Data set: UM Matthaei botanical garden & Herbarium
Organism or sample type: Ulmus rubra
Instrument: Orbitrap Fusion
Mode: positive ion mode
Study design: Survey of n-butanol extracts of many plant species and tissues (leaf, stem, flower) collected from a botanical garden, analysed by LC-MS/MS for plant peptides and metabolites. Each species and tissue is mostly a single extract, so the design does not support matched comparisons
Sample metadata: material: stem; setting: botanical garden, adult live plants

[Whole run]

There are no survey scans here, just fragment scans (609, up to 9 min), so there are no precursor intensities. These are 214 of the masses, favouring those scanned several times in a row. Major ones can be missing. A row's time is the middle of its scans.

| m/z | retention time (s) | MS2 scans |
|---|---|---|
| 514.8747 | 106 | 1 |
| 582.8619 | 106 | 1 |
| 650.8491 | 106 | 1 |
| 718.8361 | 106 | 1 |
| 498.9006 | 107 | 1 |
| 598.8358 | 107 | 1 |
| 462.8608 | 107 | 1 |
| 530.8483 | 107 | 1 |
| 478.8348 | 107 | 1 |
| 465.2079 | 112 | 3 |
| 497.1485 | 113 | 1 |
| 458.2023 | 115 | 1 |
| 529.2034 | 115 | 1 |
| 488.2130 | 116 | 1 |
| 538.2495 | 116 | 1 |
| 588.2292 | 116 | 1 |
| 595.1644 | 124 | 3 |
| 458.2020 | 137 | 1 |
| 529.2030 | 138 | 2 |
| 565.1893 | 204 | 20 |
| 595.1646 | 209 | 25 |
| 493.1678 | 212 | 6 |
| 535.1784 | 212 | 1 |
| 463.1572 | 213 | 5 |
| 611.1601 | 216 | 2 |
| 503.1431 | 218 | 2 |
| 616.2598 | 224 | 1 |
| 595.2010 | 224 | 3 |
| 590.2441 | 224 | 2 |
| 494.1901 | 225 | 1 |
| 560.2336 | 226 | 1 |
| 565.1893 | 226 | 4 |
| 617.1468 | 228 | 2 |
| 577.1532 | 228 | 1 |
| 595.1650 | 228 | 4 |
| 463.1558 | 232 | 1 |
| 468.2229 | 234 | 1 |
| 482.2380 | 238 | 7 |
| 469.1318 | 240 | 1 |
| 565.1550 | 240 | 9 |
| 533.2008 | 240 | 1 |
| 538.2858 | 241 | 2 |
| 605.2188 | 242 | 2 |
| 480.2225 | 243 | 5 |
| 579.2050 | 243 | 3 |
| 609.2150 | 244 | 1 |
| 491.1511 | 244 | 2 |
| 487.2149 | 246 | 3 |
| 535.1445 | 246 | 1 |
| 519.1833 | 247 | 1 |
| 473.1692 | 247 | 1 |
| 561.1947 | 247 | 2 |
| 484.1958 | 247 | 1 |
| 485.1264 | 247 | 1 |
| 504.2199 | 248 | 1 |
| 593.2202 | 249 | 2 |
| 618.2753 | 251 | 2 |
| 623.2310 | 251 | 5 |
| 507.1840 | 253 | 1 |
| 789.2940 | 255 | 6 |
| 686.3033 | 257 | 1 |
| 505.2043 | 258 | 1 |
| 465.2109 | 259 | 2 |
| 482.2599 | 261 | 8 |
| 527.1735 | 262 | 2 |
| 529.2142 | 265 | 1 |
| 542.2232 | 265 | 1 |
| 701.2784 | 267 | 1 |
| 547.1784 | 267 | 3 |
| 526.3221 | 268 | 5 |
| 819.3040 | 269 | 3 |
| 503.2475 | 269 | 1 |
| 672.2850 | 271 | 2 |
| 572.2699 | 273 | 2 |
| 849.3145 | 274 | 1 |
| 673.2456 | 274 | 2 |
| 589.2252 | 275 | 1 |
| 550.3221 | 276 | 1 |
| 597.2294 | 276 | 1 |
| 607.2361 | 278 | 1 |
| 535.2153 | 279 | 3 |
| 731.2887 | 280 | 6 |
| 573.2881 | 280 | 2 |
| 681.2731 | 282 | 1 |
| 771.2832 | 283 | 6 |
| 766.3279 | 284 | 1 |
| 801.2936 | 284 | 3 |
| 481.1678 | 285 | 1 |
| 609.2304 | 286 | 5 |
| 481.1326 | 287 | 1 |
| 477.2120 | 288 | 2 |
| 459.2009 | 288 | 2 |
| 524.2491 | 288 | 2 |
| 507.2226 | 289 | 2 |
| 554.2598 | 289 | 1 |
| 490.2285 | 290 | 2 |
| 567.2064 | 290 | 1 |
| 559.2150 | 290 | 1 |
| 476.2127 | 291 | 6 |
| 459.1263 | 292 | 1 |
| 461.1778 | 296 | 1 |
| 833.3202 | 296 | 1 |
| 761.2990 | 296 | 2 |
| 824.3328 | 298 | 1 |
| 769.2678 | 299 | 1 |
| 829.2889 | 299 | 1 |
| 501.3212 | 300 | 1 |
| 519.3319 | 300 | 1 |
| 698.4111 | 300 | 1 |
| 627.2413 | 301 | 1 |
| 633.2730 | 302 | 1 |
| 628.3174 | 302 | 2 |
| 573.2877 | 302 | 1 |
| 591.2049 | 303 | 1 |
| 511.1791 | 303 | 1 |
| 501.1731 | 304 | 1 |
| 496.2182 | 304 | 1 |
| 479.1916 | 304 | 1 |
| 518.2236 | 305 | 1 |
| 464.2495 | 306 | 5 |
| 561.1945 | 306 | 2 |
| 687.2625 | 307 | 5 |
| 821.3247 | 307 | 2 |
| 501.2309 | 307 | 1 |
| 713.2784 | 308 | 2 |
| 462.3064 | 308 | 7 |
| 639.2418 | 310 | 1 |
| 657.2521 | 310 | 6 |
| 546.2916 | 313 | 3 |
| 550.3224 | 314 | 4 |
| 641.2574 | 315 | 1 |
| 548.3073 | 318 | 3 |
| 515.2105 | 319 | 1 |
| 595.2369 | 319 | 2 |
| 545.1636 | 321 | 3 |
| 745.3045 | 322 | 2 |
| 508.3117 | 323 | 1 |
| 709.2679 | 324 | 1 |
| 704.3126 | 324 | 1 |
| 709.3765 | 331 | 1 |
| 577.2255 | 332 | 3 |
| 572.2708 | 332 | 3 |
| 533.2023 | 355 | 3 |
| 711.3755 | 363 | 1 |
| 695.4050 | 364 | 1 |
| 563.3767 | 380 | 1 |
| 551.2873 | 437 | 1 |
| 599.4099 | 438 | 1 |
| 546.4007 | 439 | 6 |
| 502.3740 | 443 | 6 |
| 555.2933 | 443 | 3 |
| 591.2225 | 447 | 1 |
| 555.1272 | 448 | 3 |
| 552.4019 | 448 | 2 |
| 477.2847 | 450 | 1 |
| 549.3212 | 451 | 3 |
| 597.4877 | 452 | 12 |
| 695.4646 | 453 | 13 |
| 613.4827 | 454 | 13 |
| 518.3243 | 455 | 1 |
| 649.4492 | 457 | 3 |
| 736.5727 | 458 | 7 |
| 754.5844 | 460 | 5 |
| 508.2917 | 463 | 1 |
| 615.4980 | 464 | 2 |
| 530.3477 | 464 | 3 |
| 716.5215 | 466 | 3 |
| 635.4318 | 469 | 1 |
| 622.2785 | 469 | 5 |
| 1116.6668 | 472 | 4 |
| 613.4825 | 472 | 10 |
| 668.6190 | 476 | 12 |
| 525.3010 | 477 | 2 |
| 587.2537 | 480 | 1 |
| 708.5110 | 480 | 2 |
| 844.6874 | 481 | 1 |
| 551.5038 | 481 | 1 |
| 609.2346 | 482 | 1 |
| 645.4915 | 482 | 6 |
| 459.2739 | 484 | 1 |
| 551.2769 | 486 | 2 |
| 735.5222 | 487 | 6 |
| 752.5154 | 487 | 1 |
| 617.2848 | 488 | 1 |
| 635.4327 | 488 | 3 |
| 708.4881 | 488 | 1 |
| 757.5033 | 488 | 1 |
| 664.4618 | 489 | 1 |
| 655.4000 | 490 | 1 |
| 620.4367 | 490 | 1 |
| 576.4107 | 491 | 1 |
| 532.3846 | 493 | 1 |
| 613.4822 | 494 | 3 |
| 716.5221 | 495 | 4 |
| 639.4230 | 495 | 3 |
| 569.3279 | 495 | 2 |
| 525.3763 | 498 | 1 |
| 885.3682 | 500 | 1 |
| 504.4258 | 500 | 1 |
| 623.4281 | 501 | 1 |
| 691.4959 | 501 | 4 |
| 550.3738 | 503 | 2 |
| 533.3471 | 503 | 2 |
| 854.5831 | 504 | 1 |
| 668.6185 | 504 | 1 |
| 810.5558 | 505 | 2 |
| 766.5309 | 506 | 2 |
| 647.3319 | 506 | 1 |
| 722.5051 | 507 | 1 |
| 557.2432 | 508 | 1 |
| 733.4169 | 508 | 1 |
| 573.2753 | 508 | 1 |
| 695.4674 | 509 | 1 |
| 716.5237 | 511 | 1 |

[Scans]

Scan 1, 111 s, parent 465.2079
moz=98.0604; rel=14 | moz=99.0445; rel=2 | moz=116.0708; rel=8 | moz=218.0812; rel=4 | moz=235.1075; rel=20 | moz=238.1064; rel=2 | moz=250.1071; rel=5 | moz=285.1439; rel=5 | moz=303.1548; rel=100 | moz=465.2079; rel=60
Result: [M+H]+ of C19H32N2O11; a weak lead is COC1=C(NC(CCC(N)=O)COC2OC(CO)C(O)C(O)C2O)CC(O)(CO)CC1=O or something close to it.
Peak formulas, by exact mass:
- 98.0604 = C5H8NO+
- 116.0708 = C5H10NO2+
- 235.1075 = C12H15N2O3+
- 250.1071 = C13H16NO4+
- 285.1439 = C13H21N2O5+
- 303.1548 = C13H23N2O6+
- 465.2079 = C19H33N2O11+ precursor
Structure candidates for C19H32N2O11 [M+H]+, most likely first:
- 0.38 COC1=C(NC(CCC(N)=O)COC2OC(CO)C(O)C(O)C2O)CC(O)(CO)CC1=O
- 0.18 COC1=C(NC(CCC(N)=O)COC2C(CO)OC(O)C(O)C2O)CC(O)(CO)CC1=O
- 0.03 COC1=C(NC(CO)CCC(N)=O)CC(CO)(OC2C(CO)OC(O)C(O)C2O)CC1=O
- 0.41 other

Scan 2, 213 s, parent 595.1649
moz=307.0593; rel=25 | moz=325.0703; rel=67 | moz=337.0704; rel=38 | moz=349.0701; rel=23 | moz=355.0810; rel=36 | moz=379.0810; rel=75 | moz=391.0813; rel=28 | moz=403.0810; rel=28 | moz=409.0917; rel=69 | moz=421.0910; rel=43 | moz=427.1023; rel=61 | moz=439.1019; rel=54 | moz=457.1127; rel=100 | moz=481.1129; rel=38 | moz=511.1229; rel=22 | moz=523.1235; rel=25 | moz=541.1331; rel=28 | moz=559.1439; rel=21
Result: [M+H]+ of Vicenin 2 (C27H30O15); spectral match. O=c1cc(-c2ccc(O)cc2)oc2c(C3OC(CO)C(O)C(O)C3O)c(O)c(C3OC(CO)C(O)C(O)C3O)c(O)c12 A positional isomer or stereoisomer could give the same spectrum. Compound class: Phenylpropanoids and polyketides / Flavonoids.
Peak formulas, by exact mass:
- 307.0593 = C18H11O5+
- 325.0703 = C18H13O6+
- 337.0704 = C19H13O6+
- 355.0810 = C19H15O7+
- 427.1023 = C22H19O9+
- 457.1127 = C23H21O10+
- 481.1129 = C25H21O10+
- 511.1229 = C26H23O11+
- 523.1235 = C27H23O11+
- 541.1331 = C27H25O12+
- 559.1439 = C27H27O13+

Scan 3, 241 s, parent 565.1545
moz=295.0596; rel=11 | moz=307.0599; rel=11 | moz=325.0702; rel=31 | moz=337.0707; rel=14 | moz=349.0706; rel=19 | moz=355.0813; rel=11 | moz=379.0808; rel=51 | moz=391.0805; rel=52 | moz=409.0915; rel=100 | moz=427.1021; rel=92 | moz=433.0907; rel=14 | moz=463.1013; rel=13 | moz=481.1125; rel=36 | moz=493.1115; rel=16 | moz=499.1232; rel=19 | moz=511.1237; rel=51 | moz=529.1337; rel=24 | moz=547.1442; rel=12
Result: Neutral formula C26H28O14 ([M+H]+); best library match Isoschaftoside, SMILES O=c1cc(-c2ccc(O)cc2)oc2c(C3OC(CO)C(O)C(O)C3O)c(O)c(C3OCC(O)C(O)C3O)c(O)c12. The isomer Schaftoside (O=c1cc(-c2ccc(O)cc2)oc2c(C3OCC(O)C(O)C3O)c(O)c(C3OC(CO)C(O)C(O)C3O)c(O)c12) fits about as well. Belongs to Phenylpropanoids and polyketides / Flavonoids.
Peak formulas, by exact mass:
- 295.0596 = C17H11O5+
- 307.0599 = C18H11O5+
- 325.0702 = C18H13O6+
- 337.0707 = C19H13O6+
- 355.0813 = C19H15O7+
- 427.1021 = C22H19O9+
- 433.0907 = C24H17O8+
- 463.1013 = C25H19O9+
- 481.1125 = C25H21O10+
- 493.1115 = C26H21O10+
- 499.1232 = C25H23O11+
- 511.1237 = C26H23O11+
- 529.1337 = C26H25O12+

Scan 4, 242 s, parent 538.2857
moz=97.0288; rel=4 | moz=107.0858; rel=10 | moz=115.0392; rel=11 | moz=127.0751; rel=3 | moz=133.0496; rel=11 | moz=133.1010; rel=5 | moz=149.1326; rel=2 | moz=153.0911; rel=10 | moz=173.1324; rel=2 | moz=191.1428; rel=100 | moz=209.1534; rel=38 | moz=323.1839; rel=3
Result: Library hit: CC(C=CC1(O)C(C)CC(=O)CC1(C)C)OC1OC(COC2OCC(O)C(O)C2O)C(O)C(O)C1O; C24H40O12; [M+NH4]+. No standard was run, so an isomer is possible. Belongs to Lipids and lipid-like molecules > Fatty Acyls.
Peak formulas, by exact mass:
- 97.0288 = C5H5O2+
- 107.0858 = C8H11+
- 115.0392 = C5H7O3+
- 127.0751 = C7H11O2+
- 133.0496 = C5H9O4+
- 149.1326 = C11H17+
- 153.0911 = C9H13O2+
- 191.1428 = C13H19O+
- 209.1534 = C13H21O2+

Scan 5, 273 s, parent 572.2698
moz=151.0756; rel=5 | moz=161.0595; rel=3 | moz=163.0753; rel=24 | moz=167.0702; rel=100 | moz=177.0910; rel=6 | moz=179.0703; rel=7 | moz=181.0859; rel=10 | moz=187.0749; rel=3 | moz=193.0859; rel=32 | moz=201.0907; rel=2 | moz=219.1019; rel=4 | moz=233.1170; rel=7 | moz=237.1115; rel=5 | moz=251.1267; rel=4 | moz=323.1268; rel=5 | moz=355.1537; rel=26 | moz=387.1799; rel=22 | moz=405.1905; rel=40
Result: [M+NH4]+ of C27H38O12; a weak lead is Ssioriside, COc1cc(CC(CO)C(COC2OCC(O)C(O)C2O)Cc2cc(OC)c(O)c(OC)c2)cc(OC)c1O or something close to it. Class: Lignan glycosides.
Peak formulas, by exact mass:
- 151.0756 = C9H11O2+
- 163.0753 = C10H11O2+
- 167.0702 = C9H11O3+
- 177.0910 = C11H13O2+
- 179.0703 = C10H11O3+
- 181.0859 = C10H13O3+
- 193.0859 = C11H13O3+
- 233.1170 = C14H17O3+
- 237.1115 = C13H17O4+
- 251.1267 = C14H19O4+
- 405.1905 = C22H29O7+

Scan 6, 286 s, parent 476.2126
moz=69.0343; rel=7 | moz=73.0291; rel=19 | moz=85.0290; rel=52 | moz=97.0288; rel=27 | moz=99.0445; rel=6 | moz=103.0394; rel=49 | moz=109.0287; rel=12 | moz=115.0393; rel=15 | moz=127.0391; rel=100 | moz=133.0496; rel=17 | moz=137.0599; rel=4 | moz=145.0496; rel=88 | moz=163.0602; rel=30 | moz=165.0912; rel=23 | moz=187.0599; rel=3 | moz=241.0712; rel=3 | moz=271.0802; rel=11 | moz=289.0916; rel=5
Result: Level 3: C21H30O11 | [M+NH4]+ | 2-(hydroxymethyl)-6-[[3,4,5-trihydroxy-6-(4-prop-2-enylphenoxy)oxan-2-yl]methoxy]oxane-3,4,5-triol or isomer | C=CCc1ccc(OC2OC(COC3OC(CO)C(O)C(O)C3O)C(O)C(O)C2O)cc1. Class: Organooxygen compounds.
Peak formulas, by exact mass:
- 69.0343 = C4H5O+
- 85.0290 = C4H5O2+
- 97.0288 = C5H5O2+
- 99.0445 = C5H7O2+
- 103.0394 = C4H7O3+
- 109.0287 = C6H5O2+
- 127.0391 = C6H7O3+
- 145.0496 = C6H9O4+
- 163.0602 = C6H11O5+
- 271.0802 = C12H15O7+
- 289.0916 = C12H17O8+

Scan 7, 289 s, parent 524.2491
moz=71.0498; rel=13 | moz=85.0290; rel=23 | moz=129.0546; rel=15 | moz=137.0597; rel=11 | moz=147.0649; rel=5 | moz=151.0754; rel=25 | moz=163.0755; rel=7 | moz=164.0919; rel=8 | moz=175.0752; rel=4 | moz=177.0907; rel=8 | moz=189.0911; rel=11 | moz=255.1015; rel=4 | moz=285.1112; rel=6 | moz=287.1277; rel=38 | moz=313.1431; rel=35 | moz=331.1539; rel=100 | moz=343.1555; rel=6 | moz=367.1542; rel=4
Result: [M+NH4]+ of Icariside E4 (C26H34O10); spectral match. COc1cc(C2Oc3c(OC)cc(CCCO)cc3C2CO)ccc1OC1OC(C)C(O)C(O)C1O Isomers are not excluded.
Peak formulas, by exact mass:
- 71.0498 = C4H7O+
- 85.0290 = C4H5O2+
- 129.0546 = C6H9O3+
- 137.0597 = C8H9O2+
- 147.0649 = C6H11O4+
- 151.0754 = C9H11O2+
- 163.0755 = C10H11O2+
- 164.0919 = C6H14NO4+
- 175.0752 = C11H11O2+
- 177.0907 = C11H13O2+
- 287.1277 = C17H19O4+
- 313.1431 = C19H21O4+
- 331.1539 = C19H23O5+
- 343.1555 = C20H23O5+

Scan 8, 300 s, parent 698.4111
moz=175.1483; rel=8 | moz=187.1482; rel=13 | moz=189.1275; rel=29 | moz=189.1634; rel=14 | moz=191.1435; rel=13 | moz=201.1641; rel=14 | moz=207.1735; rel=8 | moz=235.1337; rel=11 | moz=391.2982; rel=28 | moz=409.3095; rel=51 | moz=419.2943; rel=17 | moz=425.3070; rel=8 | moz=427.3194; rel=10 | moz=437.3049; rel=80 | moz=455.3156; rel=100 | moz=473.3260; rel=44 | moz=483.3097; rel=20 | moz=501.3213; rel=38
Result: [M+NH4]+ of C36H56O12; a weak lead is CC1(C)CCC2(C(=O)OC3OC(CO)C(O)C(O)C3O)CCC3(C)C(=CCC4C5(C)CC(O)C(O)C(C)(OC=O)C5CCC43C)C2C1O or something close to it. Class: Prenol lipids.
Peak formulas, by exact mass:
- 175.1483 = C13H19+
- 187.1482 = C14H19+
- 189.1275 = C13H17O+
- 189.1634 = C14H21+
- 191.1435 = C13H19O+
- 201.1641 = C15H21+
- 207.1735 = C14H23O+
- 235.1337 = C14H19O3+
- 409.3095 = C28H41O2+
- 425.3070 = C28H41O3+
- 427.3194 = C28H43O3+
- 455.3156 = C29H43O4+
- 473.3260 = C29H45O5+
- 501.3213 = C30H45O6+

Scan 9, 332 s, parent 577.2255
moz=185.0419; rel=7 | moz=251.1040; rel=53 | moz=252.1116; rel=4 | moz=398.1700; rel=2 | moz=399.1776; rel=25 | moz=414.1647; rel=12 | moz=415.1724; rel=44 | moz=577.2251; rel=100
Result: [M+Na]+ of C27H38O12; a weak lead is Cc1cc2c(C(C)C)ccc(C)c2c(OC2OC(CO)C(O)C(O)C2O)c1OC1OC(CO)C(O)C(O)C1O or something close to it. Class: Prenol lipids.
Peak formulas, by exact mass:
- 185.0419 = C6H10NaO5+
- 251.1040 = C15H16NaO2+
- 399.1776 = C21H28NaO6+
- 414.1647 = C21H27NaO7+•
- 415.1724 = C21H28NaO7+
- 577.2251 = C27H38NaO12+ precursor
Structure candidates for C27H38O12 [M+Na]+, most likely first:
- 0.41 Cc1cc2c(C(C)C)ccc(C)c2c(OC2OC(CO)C(O)C(O)C2O)c1OC1OC(CO)C(O)C(O)C1O
- 0.59 other

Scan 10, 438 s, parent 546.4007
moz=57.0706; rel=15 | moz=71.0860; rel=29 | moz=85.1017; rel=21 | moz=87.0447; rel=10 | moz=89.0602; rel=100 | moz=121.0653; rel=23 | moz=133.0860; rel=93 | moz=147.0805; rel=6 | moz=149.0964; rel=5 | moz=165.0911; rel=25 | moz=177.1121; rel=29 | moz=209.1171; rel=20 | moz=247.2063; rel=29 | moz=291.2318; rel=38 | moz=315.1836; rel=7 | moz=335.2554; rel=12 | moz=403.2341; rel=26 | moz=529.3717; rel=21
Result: [M+NH4]+ of C29H52O8; a weak lead is CCCCCCCCCc1ccc(OCCOCCOCCOCCOCCOCCOCCO)cc1 or something close to it. Class: Benzene and substituted derivatives.
Peak formulas, by exact mass:
- 57.0706 = C4H9+
- 71.0860 = C5H11+
- 85.1017 = C6H13+
- 87.0447 = C4H7O2+
- 121.0653 = C8H9O+
- 147.0805 = C10H11O+
- 149.0964 = C10H13O+
- 165.0911 = C10H13O2+
- 209.1171 = C12H17O3+
- 247.2063 = C17H27O+
- 291.2318 = C19H31O2+
- 403.2341 = C20H35O8+
- 529.3717 = C29H53O8+
Structure candidates for C29H52O8 [M+NH4]+, most likely first:
- 0.22 CCCCCCCCCc1ccc(OCCOCCOCCOCCOCCOCCOCCO)cc1
- 0.18 CCCCCCC(C)(C)c1ccc(OCCOCCOCCOCCOCCOCCOCCO)cc1
- 0.60 other

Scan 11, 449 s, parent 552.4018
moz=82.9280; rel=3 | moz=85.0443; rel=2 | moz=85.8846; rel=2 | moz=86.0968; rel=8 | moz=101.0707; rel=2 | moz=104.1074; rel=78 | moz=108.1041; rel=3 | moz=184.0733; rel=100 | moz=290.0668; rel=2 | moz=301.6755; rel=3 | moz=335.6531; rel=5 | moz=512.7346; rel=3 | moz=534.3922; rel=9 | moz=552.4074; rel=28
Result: Fragments are those of a lysophosphatidylcholine. Mass fits LPC 20:0, C28H58NO7P, as [M+H]+.
Peak formulas, by exact mass:
- 86.0968 = C5H12N+
- 104.1074 = C5H14NO+
- 184.0733 = C5H15NO4P+
- 534.3922 = C28H57NO6P+
- 552.4074 = C28H59NO7P+ precursor

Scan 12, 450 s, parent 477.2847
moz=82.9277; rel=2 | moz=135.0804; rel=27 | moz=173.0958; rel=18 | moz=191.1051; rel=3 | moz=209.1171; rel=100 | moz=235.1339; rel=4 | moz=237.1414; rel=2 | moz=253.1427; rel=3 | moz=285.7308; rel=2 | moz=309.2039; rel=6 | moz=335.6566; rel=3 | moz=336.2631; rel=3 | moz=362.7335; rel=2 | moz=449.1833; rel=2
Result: Likely CCCCOCCOCC(O)COc1ccc(C(C)(C)c2ccc(OCC(O)CO)cc2)cc1 (C27H40O7, [M+H]+). Class: Benzene and substituted derivatives.
Peak formulas, by exact mass:
- 135.0804 = C9H11O+
- 173.0958 = C12H13O+
- 209.1171 = C12H17O3+
- 235.1339 = C14H19O3+
Structure candidates for C27H40O7 [M+H]+, most likely first:
- 0.72 CCCCOCCOCC(O)COc1ccc(C(C)(C)c2ccc(OCC(O)CO)cc2)cc1
- 0.28 other

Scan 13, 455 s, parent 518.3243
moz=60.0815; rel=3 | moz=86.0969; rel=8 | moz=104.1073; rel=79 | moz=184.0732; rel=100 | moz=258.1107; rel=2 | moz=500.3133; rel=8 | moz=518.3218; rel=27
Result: Level 3: LPC 18:3 | C26H48NO7P | [M+H]+.
Peak formulas, by exact mass:
- 86.0969 = C5H12N+
- 104.1073 = C5H14NO+
- 184.0732 = C5H15NO4P+
- 500.3133 = C26H47NO6P+
- 518.3218 = C26H49NO7P+ precursor

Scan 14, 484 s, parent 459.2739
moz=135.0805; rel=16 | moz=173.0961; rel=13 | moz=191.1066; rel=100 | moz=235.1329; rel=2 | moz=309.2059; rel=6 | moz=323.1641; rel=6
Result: Likely CCCCOCCOCC(O)COc1ccc(C(C)(C)c2ccc(OCC3CO3)cc2)cc1 (C27H38O6, [M+H]+). Class: Benzene and substituted derivatives.
Peak formulas, by exact mass:
- 135.0805 = C9H11O+
- 173.0961 = C12H13O+
- 191.1066 = C12H15O2+
- 309.2059 = C18H29O4+
Structure candidates for C27H38O6 [M+H]+, most likely first:
- 0.70 CCCCOCCOCC(O)COc1ccc(C(C)(C)c2ccc(OCC3CO3)cc2)cc1
- 0.30 other

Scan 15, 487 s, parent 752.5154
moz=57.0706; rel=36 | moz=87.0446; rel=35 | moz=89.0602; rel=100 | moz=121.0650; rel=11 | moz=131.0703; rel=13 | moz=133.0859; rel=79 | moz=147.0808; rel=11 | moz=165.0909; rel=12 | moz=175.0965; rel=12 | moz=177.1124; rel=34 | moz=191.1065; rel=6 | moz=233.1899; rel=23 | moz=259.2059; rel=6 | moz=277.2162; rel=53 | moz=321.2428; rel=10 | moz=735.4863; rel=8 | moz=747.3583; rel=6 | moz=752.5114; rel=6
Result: Likely CC(C)(C)CC(C)(C)c1ccc(OCCOCCOCCOCCOCCOCCOCCOCCOCCOCCOCCOCCO)cc1 (C38H70O13, [M+NH4]+). Class: Benzene and substituted derivatives.
Peak formulas, by exact mass:
- 57.0706 = C4H9+
- 87.0446 = C4H7O2+
- 89.0602 = C4H9O2+
- 121.0650 = C8H9O+
- 131.0703 = C6H11O3+
- 133.0859 = C6H13O3+
- 147.0808 = C10H11O+
- 165.0909 = C10H13O2+
- 175.0965 = C8H15O4+
- 177.1124 = C8H17O4+
- 191.1065 = C12H15O2+
- 233.1899 = C16H25O+
- 259.2059 = C18H27O+
- 277.2162 = C18H29O2+
- 321.2428 = C20H33O3+
- 735.4863 = C38H71O13+
- 752.5114 = C38H74NO13+ precursor
Structure candidates for C38H70O13 [M+NH4]+, most likely first:
- 0.73 CC(C)(C)CC(C)(C)c1ccc(OCCOCCOCCOCCOCCOCCOCCOCCOCCOCCOCCOCCO)cc1
- 0.04 CCCCCCCCc1ccc(OCCOCCOCCOCCOCCOCCOCCOCCOCCOCCOCCOCCO)cc1
- 0.23 other

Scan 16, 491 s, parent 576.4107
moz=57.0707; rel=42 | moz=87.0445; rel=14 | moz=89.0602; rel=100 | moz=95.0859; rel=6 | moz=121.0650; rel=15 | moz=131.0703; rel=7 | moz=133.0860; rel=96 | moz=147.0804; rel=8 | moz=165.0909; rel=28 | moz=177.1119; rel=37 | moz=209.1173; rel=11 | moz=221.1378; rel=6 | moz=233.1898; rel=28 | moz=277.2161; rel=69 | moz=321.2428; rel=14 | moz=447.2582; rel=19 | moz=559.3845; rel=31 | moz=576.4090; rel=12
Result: Tentatively Anapoe-X-114, CC(C)(C)CC(C)(C)c1ccc(OCCOCCOCCOCCOCCOCCOCCOCCO)cc1 (C30H54O9, [M+NH4]+).
Peak formulas, by exact mass:
- 57.0707 = C4H9+
- 87.0445 = C4H7O2+
- 89.0602 = C4H9O2+
- 95.0859 = C7H11+
- 121.0650 = C8H9O+
- 131.0703 = C6H11O3+
- 133.0860 = C6H13O3+
- 147.0804 = C10H11O+
- 165.0909 = C10H13O2+
- 177.1119 = C8H17O4+
- 209.1173 = C12H17O3+
- 221.1378 = C10H21O5+
- 233.1898 = C16H25O+
- 277.2161 = C18H29O2+
- 447.2582 = C22H39O9+
- 559.3845 = C30H55O9+
- 576.4090 = C30H58NO9+ precursor
Structure candidates for C30H54O9 [M+NH4]+, most likely first:
- 0.54 Anapoe-X-114, CC(C)(C)CC(C)(C)c1ccc(OCCOCCOCCOCCOCCOCCOCCOCCO)cc1
- 0.11 CCCCCCCCc1ccc(OCCOCCOCCOCCOCCOCCOCCOCCO)cc1
- 0.35 other

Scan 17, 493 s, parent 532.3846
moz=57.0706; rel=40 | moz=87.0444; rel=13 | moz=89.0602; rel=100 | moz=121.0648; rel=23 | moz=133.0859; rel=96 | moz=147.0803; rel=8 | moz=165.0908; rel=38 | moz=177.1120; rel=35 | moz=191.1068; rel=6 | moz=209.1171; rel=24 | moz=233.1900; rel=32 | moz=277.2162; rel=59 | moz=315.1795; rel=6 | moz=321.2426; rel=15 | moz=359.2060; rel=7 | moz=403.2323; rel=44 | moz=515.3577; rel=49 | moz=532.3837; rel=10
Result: Likely CC(C)(C)CC(C)(C)c1ccc(OCCOCCOCCOCCOCCOCCOCCO)cc1 (C28H50O8, [M+NH4]+). Class: Benzene and substituted derivatives.
Peak formulas, by exact mass:
- 57.0706 = C4H9+
- 87.0444 = C4H7O2+
- 121.0648 = C8H9O+
- 147.0803 = C10H11O+
- 165.0908 = C10H13O2+
- 191.1068 = C12H15O2+
- 209.1171 = C12H17O3+
- 233.1900 = C16H25O+
- 277.2162 = C18H29O2+
- 315.1795 = C16H27O6+
- 359.2060 = C18H31O7+
- 403.2323 = C20H35O8+
- 515.3577 = C28H51O8+
- 532.3837 = C28H54NO8+ precursor
Structure candidates for C28H50O8 [M+NH4]+, most likely first:
- 0.79 CC(C)(C)CC(C)(C)c1ccc(OCCOCCOCCOCCOCCOCCOCCO)cc1
- 0.21 other

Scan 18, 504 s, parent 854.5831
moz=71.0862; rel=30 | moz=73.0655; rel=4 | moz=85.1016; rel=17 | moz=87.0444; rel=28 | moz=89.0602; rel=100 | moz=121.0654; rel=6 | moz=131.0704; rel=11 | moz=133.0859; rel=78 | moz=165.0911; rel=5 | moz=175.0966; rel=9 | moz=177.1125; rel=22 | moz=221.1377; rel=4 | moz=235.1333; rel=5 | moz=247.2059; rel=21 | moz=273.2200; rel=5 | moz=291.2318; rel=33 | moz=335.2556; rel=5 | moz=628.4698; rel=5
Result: [M+NH4]+ of C43H80O15; a weak lead is CCCCCCCCCc1ccc(OCCOCCOCCOCCOCCOCCOCCOCCOCCOCCOCCOCCOCCOCCO)cc1 or something close to it.
Peak formulas, by exact mass:
- 71.0862 = C5H11+
- 85.1016 = C6H13+
- 87.0444 = C4H7O2+
- 89.0602 = C4H9O2+
- 121.0654 = C8H9O+
- 131.0704 = C6H11O3+
- 133.0859 = C6H13O3+
- 165.0911 = C10H13O2+
- 175.0966 = C8H15O4+
- 177.1125 = C8H17O4+
- 235.1333 = C14H19O3+
- 247.2059 = C17H27O+
- 291.2318 = C19H31O2+
Structure candidates for C43H80O15 [M+NH4]+, most likely first:
- 0.33 CCCCCCCCCc1ccc(OCCOCCOCCOCCOCCOCCOCCOCCOCCOCCOCCOCCOCCOCCO)cc1
- 0.06 CCC(C)CCC(CC)c1ccc(OCCOCCOCCOCCOCCOCCOCCOCCOCCOCCOCCOCCOCCOCCO)cc1
- 0.04 CCCCCCC(C)(C)c1ccc(OCCOCCOCCOCCOCCOCCOCCOCCOCCOCCOCCOCCOCCOCCO)cc1
- 0.57 other

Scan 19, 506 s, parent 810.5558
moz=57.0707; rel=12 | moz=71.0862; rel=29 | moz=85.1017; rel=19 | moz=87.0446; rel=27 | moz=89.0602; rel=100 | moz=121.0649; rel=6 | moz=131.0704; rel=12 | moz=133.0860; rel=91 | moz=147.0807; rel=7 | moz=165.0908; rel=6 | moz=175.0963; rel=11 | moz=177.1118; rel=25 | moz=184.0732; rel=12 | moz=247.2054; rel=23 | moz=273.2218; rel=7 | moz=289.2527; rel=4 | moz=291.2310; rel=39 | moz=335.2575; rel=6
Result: [M+NH4]+ of C41H76O14; a weak lead is CCCCCCCCCc1ccc(OCCOCCOCCOCCOCCOCCOCCOCCOCCOCCOCCOCCOCCO)cc1 or something close to it.
Peak formulas, by exact mass:
- 57.0707 = C4H9+
- 71.0862 = C5H11+
- 85.1017 = C6H13+
- 87.0446 = C4H7O2+
- 89.0602 = C4H9O2+
- 121.0649 = C8H9O+
- 131.0704 = C6H11O3+
- 133.0860 = C6H13O3+
- 147.0807 = C10H11O+
- 165.0908 = C10H13O2+
- 175.0963 = C8H15O4+
- 177.1118 = C8H17O4+
- 247.2054 = C17H27O+
- 273.2218 = C19H29O+
- 289.2527 = C20H33O+
- 291.2310 = C19H31O2+
- 335.2575 = C21H35O3+
Structure candidates for C41H76O14 [M+NH4]+, most likely first:
- 0.23 CCCCCCCCCc1ccc(OCCOCCOCCOCCOCCOCCOCCOCCOCCOCCOCCOCCOCCO)cc1
- 0.05 CCCCCCC(C)(C)c1ccc(OCCOCCOCCOCCOCCOCCOCCOCCOCCOCCOCCOCCOCCO)cc1
- 0.05 CCC(C)CCC(CC)c1ccc(OCCOCCOCCOCCOCCOCCOCCOCCOCCOCCOCCOCCOCCO)cc1
- 0.03 CCCCCC(C)(CC)c1ccc(OCCOCCOCCOCCOCCOCCOCCOCCOCCOCCOCCOCCOCCO)cc1
- 0.64 other

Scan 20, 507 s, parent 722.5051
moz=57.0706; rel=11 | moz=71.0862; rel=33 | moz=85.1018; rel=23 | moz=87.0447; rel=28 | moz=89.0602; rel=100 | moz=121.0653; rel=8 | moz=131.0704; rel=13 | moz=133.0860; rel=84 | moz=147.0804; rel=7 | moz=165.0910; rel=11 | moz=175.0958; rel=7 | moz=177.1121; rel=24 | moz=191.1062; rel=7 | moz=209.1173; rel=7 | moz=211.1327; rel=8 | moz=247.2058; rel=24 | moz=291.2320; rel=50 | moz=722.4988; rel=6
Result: [M+NH4]+ of C37H68O12; a weak lead is CCCCCCCCCc1ccc(OCCOCCOCCOCCOCCOCCOCCOCCOCCOCCOCCO)cc1 or something close to it. Class: Phenol ethers.
Peak formulas, by exact mass:
- 57.0706 = C4H9+
- 71.0862 = C5H11+
- 85.1018 = C6H13+
- 87.0447 = C4H7O2+
- 89.0602 = C4H9O2+
- 121.0653 = C8H9O+
- 131.0704 = C6H11O3+
- 133.0860 = C6H13O3+
- 147.0804 = C10H11O+
- 165.0910 = C10H13O2+
- 175.0958 = C8H15O4+
- 177.1121 = C8H17O4+
- 191.1062 = C12H15O2+
- 209.1173 = C12H17O3+
- 211.1327 = C12H19O3+
- 247.2058 = C17H27O+
- 291.2320 = C19H31O2+
- 722.4988 = C37H72NO12+ precursor
Structure candidates for C37H68O12 [M+NH4]+, most likely first:
- 0.37 CCCCCCCCCc1ccc(OCCOCCOCCOCCOCCOCCOCCOCCOCCOCCOCCO)cc1
- 0.11 CCCCCCC(C)(C)c1ccc(OCCOCCOCCOCCOCCOCCOCCOCCOCCOCCOCCO)cc1
- 0.06 CCC(C)CCC(CC)c1ccc(OCCOCCOCCOCCOCCOCCOCCOCCOCCOCCOCCO)cc1
- 0.46 other

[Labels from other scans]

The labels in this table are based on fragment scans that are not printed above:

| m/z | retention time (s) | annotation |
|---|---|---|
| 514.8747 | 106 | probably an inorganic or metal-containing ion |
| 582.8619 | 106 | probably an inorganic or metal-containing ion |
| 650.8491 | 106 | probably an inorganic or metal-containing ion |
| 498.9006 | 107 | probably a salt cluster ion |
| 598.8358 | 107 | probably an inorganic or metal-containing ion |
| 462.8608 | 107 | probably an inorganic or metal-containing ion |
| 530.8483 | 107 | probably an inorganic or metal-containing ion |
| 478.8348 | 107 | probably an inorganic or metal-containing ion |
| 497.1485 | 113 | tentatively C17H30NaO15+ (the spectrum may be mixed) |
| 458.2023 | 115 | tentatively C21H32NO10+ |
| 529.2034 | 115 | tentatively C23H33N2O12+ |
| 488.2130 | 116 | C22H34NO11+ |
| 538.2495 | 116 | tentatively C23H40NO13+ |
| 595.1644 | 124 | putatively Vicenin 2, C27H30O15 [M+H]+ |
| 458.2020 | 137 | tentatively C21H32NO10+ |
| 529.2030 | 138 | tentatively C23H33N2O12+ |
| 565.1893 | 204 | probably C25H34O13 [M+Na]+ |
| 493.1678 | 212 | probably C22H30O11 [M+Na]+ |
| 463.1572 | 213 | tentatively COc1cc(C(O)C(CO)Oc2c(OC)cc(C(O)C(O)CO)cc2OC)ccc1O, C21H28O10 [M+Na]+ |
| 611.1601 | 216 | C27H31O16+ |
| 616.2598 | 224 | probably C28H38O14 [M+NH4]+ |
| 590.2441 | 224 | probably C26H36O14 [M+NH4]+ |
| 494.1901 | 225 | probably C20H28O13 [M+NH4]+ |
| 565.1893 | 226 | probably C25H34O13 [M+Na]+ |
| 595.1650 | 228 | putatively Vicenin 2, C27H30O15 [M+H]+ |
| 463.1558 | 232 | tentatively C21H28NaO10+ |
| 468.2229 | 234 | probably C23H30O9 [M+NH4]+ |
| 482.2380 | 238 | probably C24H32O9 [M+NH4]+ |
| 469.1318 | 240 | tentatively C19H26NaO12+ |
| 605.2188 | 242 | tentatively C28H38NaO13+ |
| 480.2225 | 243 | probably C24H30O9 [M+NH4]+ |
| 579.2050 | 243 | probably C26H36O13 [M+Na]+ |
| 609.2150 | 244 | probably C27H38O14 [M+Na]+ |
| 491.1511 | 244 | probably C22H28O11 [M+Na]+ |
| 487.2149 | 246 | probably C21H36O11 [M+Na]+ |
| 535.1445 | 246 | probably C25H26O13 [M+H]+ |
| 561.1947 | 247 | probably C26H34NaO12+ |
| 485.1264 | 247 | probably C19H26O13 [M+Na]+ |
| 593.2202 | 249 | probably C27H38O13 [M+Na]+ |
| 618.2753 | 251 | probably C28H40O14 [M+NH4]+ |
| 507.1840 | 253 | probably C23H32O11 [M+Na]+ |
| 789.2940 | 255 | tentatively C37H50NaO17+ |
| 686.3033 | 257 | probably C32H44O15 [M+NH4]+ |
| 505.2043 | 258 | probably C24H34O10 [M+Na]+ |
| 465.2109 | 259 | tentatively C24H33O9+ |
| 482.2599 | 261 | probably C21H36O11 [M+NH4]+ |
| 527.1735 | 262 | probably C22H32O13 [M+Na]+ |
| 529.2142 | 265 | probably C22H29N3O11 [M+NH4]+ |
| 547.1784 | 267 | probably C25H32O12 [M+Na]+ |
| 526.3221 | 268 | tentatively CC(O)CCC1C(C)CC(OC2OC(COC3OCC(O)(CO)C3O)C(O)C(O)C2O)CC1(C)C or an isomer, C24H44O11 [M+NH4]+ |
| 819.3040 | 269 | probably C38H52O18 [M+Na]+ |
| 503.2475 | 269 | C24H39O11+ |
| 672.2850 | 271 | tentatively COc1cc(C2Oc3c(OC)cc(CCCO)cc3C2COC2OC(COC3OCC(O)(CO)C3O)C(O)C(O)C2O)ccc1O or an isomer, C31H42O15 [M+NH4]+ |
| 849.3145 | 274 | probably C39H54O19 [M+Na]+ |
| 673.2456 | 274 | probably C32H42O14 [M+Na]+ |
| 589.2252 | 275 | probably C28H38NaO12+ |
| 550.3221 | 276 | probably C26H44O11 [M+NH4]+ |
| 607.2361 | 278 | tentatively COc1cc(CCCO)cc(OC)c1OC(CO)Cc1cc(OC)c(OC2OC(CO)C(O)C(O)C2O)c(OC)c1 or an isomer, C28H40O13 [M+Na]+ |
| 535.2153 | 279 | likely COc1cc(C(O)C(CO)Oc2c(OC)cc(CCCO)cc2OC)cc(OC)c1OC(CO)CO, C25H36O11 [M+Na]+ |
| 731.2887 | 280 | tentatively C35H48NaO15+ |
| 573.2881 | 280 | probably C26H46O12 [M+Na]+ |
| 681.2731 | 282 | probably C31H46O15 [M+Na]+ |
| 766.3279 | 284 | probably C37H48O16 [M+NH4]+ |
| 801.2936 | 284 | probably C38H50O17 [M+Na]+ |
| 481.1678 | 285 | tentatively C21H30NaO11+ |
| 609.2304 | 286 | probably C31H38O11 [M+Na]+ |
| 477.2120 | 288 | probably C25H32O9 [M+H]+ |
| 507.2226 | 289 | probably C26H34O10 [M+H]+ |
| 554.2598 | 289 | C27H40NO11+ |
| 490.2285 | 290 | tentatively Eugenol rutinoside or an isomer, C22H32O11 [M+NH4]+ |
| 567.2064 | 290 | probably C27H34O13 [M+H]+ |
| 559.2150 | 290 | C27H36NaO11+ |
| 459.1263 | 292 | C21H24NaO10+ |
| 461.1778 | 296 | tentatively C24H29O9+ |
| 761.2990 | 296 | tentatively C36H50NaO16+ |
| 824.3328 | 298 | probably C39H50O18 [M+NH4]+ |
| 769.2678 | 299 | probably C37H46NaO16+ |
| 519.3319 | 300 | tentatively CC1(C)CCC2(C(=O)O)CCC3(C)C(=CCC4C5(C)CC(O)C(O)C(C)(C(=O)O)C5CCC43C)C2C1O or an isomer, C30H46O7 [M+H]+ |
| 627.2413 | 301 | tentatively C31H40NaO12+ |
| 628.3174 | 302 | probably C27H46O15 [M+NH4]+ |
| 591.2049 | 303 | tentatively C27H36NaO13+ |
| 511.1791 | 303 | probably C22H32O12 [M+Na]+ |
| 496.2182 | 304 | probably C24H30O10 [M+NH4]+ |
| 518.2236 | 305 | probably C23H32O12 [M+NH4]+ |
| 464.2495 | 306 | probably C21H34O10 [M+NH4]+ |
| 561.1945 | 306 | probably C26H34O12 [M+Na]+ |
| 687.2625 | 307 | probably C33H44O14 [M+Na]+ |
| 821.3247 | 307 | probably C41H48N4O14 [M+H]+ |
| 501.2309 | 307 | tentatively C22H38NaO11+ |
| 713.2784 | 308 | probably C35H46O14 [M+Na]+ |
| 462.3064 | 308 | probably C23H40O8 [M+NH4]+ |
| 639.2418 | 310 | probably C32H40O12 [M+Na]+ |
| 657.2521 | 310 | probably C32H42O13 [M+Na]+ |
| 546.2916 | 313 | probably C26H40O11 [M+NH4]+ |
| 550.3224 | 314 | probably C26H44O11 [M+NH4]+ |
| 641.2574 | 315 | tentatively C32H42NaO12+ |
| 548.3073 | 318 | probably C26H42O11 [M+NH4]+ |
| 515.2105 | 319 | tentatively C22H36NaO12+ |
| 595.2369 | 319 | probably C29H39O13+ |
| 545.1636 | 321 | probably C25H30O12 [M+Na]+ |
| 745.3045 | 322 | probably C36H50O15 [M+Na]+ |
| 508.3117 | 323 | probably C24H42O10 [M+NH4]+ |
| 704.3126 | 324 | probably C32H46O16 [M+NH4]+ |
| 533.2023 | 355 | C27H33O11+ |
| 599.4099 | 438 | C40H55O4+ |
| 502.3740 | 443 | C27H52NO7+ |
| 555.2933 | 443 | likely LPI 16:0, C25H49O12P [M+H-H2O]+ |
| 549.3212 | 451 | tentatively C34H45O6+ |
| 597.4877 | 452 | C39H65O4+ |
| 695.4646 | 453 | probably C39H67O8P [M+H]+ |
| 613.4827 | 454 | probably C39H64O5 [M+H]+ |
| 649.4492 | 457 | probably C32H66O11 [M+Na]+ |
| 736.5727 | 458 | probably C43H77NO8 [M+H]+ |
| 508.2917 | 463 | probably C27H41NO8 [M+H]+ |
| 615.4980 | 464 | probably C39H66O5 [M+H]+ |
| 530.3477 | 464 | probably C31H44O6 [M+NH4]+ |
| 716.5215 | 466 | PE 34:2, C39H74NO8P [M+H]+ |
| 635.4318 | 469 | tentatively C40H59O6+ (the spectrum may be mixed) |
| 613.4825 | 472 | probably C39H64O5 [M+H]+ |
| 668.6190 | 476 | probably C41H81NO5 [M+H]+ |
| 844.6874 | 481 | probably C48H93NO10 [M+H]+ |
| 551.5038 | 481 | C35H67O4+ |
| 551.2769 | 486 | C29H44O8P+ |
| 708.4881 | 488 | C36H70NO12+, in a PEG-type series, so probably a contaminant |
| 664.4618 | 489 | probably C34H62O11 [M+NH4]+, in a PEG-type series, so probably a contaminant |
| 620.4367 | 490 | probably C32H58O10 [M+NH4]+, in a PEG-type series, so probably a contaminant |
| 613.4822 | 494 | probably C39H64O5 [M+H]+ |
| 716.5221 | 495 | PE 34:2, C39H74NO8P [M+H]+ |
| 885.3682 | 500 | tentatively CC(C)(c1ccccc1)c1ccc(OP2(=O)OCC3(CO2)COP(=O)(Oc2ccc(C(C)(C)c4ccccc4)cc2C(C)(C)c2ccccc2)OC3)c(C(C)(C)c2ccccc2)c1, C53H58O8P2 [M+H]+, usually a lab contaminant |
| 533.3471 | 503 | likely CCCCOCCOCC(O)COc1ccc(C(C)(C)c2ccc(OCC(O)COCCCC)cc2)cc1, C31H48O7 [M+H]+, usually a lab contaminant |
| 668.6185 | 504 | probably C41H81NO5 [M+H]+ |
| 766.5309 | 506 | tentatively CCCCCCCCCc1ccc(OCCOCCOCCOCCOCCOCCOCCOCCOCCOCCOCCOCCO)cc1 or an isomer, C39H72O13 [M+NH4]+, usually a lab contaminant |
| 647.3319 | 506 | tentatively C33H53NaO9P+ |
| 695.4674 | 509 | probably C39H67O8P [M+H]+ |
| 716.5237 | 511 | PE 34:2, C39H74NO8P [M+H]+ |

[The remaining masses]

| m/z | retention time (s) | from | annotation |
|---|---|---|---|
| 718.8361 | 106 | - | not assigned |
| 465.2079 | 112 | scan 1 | tentatively COC1=C(NC(CCC(N)=O)COC2OC(CO)C(O)C(O)C2O)CC(O)(CO)CC1=O or an isomer, C19H32N2O11 [M+H]+ |
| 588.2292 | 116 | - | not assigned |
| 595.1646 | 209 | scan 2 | putatively Vicenin 2, C27H30O15 [M+H]+ |
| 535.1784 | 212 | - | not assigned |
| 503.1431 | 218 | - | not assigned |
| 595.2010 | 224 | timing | probably [M+Na]+ of the molecule that gives 590.2441 (C26H36O14) |
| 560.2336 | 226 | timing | probably [M+NH4]+ of the molecule that gives 565.1893 (C25H34O13) |
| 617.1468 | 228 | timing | probably [M+Na]+ of the molecule that gives 595.1650 (putatively Vicenin 2) |
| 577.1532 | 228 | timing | probably [M+H-H2O]+ of the molecule that gives 595.1650 (putatively Vicenin 2) |
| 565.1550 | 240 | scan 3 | putatively Isoschaftoside or an isomer, C26H28O14 [M+H]+ |
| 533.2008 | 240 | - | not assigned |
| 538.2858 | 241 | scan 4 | putatively CC(C=CC1(O)C(C)CC(=O)CC1(C)C)OC1OC(COC2OCC(O)C(O)C2O)C(O)C(O)C1O or an isomer, C24H40O12 [M+NH4]+ |
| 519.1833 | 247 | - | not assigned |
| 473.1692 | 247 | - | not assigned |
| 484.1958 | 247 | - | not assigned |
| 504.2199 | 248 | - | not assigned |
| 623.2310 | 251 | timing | probably [M+Na]+ of the molecule that gives 618.2753 (C28H40O14) |
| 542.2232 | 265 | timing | probably [M+NH4]+ of the molecule that gives 547.1784 (C25H32O12) |
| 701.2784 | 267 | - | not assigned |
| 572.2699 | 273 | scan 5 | tentatively Ssioriside or an isomer, C27H38O12 [M+NH4]+ |
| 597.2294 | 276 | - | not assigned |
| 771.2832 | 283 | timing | probably [M+Na]+ of the molecule that gives 766.3279 (C37H48O16) |
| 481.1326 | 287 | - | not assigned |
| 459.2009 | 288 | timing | probably [M+H-H2O]+ of the molecule that gives 477.2120 (C25H32O9) |
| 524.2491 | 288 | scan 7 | putatively Icariside E4 or an isomer, C26H34O10 [M+NH4]+ |
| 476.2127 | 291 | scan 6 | tentatively 2-(hydroxymethyl)-6-[[3,4,5-trihydroxy-6-(4-prop-2-enylphenoxy)oxan-2-yl]methoxy]oxane-3,4,5-triol or an isomer, C21H30O11 [M+NH4]+ |
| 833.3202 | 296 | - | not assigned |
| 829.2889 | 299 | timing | probably [M+Na]+ of the molecule that gives 824.3328 (C39H50O18) |
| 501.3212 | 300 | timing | probably [M+H-H2O]+ of the molecule that gives 519.3319 (C30H46O7) |
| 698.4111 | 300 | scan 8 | tentatively CC1(C)CCC2(C(=O)OC3OC(CO)C(O)C(O)C3O)CCC3(C)C(=CCC4C5(C)CC(O)C(O)C(C)(OC=O)C5CCC43C)C2C1O or an isomer, C36H56O12 [M+NH4]+ |
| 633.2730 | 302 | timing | probably [M+Na]+ of the molecule that gives 628.3174 (C27H46O15) |
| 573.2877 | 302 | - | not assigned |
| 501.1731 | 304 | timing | probably [M+Na]+ of the molecule that gives 496.2182 (C24H30O10) |
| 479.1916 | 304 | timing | probably [M+H]+ of the molecule that gives 496.2182 (C24H30O10) |
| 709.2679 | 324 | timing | probably [M+Na]+ of the molecule that gives 704.3126 (C32H46O16) |
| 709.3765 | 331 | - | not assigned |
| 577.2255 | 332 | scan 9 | tentatively Cc1cc2c(C(C)C)ccc(C)c2c(OC2OC(CO)C(O)C(O)C2O)c1OC1OC(CO)C(O)C(O)C1O or an isomer, C27H38O12 [M+Na]+ |
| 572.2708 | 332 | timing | probably [M+NH4]+ of the molecule that gives 577.2255 (C27H38O12) |
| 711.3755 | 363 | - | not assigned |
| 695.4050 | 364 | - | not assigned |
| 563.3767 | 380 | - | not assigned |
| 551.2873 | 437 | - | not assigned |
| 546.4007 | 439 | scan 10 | tentatively CCCCCCCCCc1ccc(OCCOCCOCCOCCOCCOCCOCCO)cc1 or an isomer, C29H52O8 [M+NH4]+, usually a lab contaminant |
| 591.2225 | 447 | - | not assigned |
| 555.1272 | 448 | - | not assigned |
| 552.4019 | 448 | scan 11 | LPC 20:0, C28H58NO7P [M+H]+ |
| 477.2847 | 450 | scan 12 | likely CCCCOCCOCC(O)COc1ccc(C(C)(C)c2ccc(OCC(O)CO)cc2)cc1, C27H40O7 [M+H]+, usually a lab contaminant |
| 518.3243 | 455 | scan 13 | LPC 18:3, C26H48NO7P [M+H]+ |
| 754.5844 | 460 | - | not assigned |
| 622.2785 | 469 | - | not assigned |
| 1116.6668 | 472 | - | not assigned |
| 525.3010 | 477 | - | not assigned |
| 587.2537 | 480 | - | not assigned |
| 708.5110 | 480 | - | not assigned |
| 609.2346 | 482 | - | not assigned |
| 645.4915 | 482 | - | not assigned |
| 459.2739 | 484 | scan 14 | likely CCCCOCCOCC(O)COc1ccc(C(C)(C)c2ccc(OCC3CO3)cc2)cc1, C27H38O6 [M+H]+, usually a lab contaminant |
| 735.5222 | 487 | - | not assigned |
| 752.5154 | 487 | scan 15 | likely CC(C)(C)CC(C)(C)c1ccc(OCCOCCOCCOCCOCCOCCOCCOCCOCCOCCOCCOCCO)cc1, C38H70O13 [M+NH4]+, usually a lab contaminant |
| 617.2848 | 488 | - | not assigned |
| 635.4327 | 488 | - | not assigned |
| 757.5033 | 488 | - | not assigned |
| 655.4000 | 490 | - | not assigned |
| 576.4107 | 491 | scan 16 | tentatively Anapoe-X-114, C30H54O9 [M+NH4]+, usually a lab contaminant |
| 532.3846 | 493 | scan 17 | likely CC(C)(C)CC(C)(C)c1ccc(OCCOCCOCCOCCOCCOCCOCCO)cc1, C28H50O8 [M+NH4]+, usually a lab contaminant |
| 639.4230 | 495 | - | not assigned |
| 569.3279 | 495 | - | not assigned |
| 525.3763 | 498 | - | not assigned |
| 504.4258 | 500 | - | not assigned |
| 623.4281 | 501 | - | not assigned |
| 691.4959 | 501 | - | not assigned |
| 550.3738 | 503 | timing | probably [M+NH4]+ of the molecule that gives 533.3471 (C31H48O7), usually a lab contaminant |
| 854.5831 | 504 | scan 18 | tentatively CCCCCCCCCc1ccc(OCCOCCOCCOCCOCCOCCOCCOCCOCCOCCOCCOCCOCCOCCO)cc1 or an isomer, C43H80O15 [M+NH4]+, usually a lab contaminant |
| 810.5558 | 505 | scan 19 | tentatively CCCCCCCCCc1ccc(OCCOCCOCCOCCOCCOCCOCCOCCOCCOCCOCCOCCOCCO)cc1 or an isomer, C41H76O14 [M+NH4]+, usually a lab contaminant |
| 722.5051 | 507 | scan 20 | tentatively CCCCCCCCCc1ccc(OCCOCCOCCOCCOCCOCCOCCOCCOCCOCCOCCO)cc1 or an isomer, C37H68O12 [M+NH4]+, usually a lab contaminant |
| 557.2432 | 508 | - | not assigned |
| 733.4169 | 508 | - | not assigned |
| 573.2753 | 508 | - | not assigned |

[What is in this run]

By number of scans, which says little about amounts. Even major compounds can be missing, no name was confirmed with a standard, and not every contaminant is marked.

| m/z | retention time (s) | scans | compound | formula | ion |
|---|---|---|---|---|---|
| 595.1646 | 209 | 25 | putatively Vicenin 2 | C27H30O15 | [M+H]+ |
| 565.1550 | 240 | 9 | putatively Isoschaftoside or an isomer | C26H28O14 | [M+H]+ |
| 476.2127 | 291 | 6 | tentatively 2-(hydroxymethyl)-6-[[3,4,5-trihydroxy-6-(4-prop-2-enylphenoxy)oxan-2-yl]methoxy]oxane-3,4,5-triol or an isomer | C21H30O11 | [M+NH4]+ |
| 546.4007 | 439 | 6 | tentatively CCCCCCCCCc1ccc(OCCOCCOCCOCCOCCOCCOCCO)cc1 or an isomer, usually a lab contaminant | C29H52O8 | [M+NH4]+ |
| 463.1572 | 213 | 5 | tentatively COc1cc(C(O)C(CO)Oc2c(OC)cc(C(O)C(O)CO)cc2OC)ccc1O | C21H28O10 | [M+Na]+ |
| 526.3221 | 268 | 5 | tentatively CC(O)CCC1C(C)CC(OC2OC(COC3OCC(O)(CO)C3O)C(O)C(O)C2O)CC1(C)C or an isomer | C24H44O11 | [M+NH4]+ |
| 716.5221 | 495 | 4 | PE 34:2 | C39H74NO8P | [M+H]+ |
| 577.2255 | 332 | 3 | tentatively Cc1cc2c(C(C)C)ccc(C)c2c(OC2OC(CO)C(O)C(O)C2O)c1OC1OC(CO)C(O)C(O)C1O or an isomer | C27H38O12 | [M+Na]+ |
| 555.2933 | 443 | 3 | likely LPI 16:0 | C25H49O12P | [M+H-H2O]+ |
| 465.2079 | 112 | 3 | tentatively COC1=C(NC(CCC(N)=O)COC2OC(CO)C(O)C(O)C2O)CC(O)(CO)CC1=O or an isomer | C19H32N2O11 | [M+H]+ |
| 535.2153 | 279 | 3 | likely COc1cc(C(O)C(CO)Oc2c(OC)cc(CCCO)cc2OC)cc(OC)c1OC(CO)CO | C25H36O11 | [M+Na]+ |
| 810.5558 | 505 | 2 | tentatively CCCCCCCCCc1ccc(OCCOCCOCCOCCOCCOCCOCCOCCOCCOCCOCCOCCOCCO)cc1 or an isomer, usually a lab contaminant | C41H76O14 | [M+NH4]+ |
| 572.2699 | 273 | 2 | tentatively Ssioriside or an isomer | C27H38O12 | [M+NH4]+ |
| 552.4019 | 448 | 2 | LPC 20:0 | C28H58NO7P | [M+H]+ |
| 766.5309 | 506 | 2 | tentatively CCCCCCCCCc1ccc(OCCOCCOCCOCCOCCOCCOCCOCCOCCOCCOCCOCCO)cc1 or an isomer, usually a lab contaminant | C39H72O13 | [M+NH4]+ |
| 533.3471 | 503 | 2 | likely CCCCOCCOCC(O)COc1ccc(C(C)(C)c2ccc(OCC(O)COCCCC)cc2)cc1, usually a lab contaminant | C31H48O7 | [M+H]+ |
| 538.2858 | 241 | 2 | putatively CC(C=CC1(O)C(C)CC(=O)CC1(C)C)OC1OC(COC2OCC(O)C(O)C2O)C(O)C(O)C1O or an isomer | C24H40O12 | [M+NH4]+ |
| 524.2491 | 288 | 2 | putatively Icariside E4 or an isomer | C26H34O10 | [M+NH4]+ |
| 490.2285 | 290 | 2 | tentatively Eugenol rutinoside or an isomer | C22H32O11 | [M+NH4]+ |
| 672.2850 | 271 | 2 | tentatively COc1cc(C2Oc3c(OC)cc(CCCO)cc3C2COC2OC(COC3OCC(O)(CO)C3O)C(O)C(O)C2O)ccc1O or an isomer | C31H42O15 | [M+NH4]+ |
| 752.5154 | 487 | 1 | likely CC(C)(C)CC(C)(C)c1ccc(OCCOCCOCCOCCOCCOCCOCCOCCOCCOCCOCCOCCO)cc1, usually a lab contaminant | C38H70O13 | [M+NH4]+ |
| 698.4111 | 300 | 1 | tentatively CC1(C)CCC2(C(=O)OC3OC(CO)C(O)C(O)C3O)CCC3(C)C(=CCC4C5(C)CC(O)C(O)C(C)(OC=O)C5CCC43C)C2C1O or an isomer | C36H56O12 | [M+NH4]+ |
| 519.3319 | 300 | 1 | tentatively CC1(C)CCC2(C(=O)O)CCC3(C)C(=CCC4C5(C)CC(O)C(O)C(C)(C(=O)O)C5CCC43C)C2C1O or an isomer | C30H46O7 | [M+H]+ |
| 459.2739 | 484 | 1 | likely CCCCOCCOCC(O)COc1ccc(C(C)(C)c2ccc(OCC3CO3)cc2)cc1, usually a lab contaminant | C27H38O6 | [M+H]+ |
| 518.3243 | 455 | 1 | LPC 18:3 | C26H48NO7P | [M+H]+ |
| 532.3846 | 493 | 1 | likely CC(C)(C)CC(C)(C)c1ccc(OCCOCCOCCOCCOCCOCCOCCO)cc1, usually a lab contaminant | C28H50O8 | [M+NH4]+ |
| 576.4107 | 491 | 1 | tentatively Anapoe-X-114, usually a lab contaminant | C30H54O9 | [M+NH4]+ |
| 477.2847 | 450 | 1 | likely CCCCOCCOCC(O)COc1ccc(C(C)(C)c2ccc(OCC(O)CO)cc2)cc1, usually a lab contaminant | C27H40O7 | [M+H]+ |
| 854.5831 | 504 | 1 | tentatively CCCCCCCCCc1ccc(OCCOCCOCCOCCOCCOCCOCCOCCOCCOCCOCCOCCOCCOCCO)cc1 or an isomer, usually a lab contaminant | C43H80O15 | [M+NH4]+ |
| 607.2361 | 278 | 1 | tentatively COc1cc(CCCO)cc(OC)c1OC(CO)Cc1cc(OC)c(OC2OC(CO)C(O)C(O)C2O)c(OC)c1 or an isomer | C28H40O13 | [M+Na]+ |
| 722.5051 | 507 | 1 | tentatively CCCCCCCCCc1ccc(OCCOCCOCCOCCOCCOCCOCCOCCOCCOCCOCCO)cc1 or an isomer, usually a lab contaminant | C37H68O12 | [M+NH4]+ |
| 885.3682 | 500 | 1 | tentatively CC(C)(c1ccccc1)c1ccc(OP2(=O)OCC3(CO2)COP(=O)(Oc2ccc(C(C)(C)c4ccccc4)cc2C(C)(C)c2ccccc2)OC3)c(C(C)(C)c2ccccc2)c1, usually a lab contaminant | C53H58O8P2 | [M+H]+ |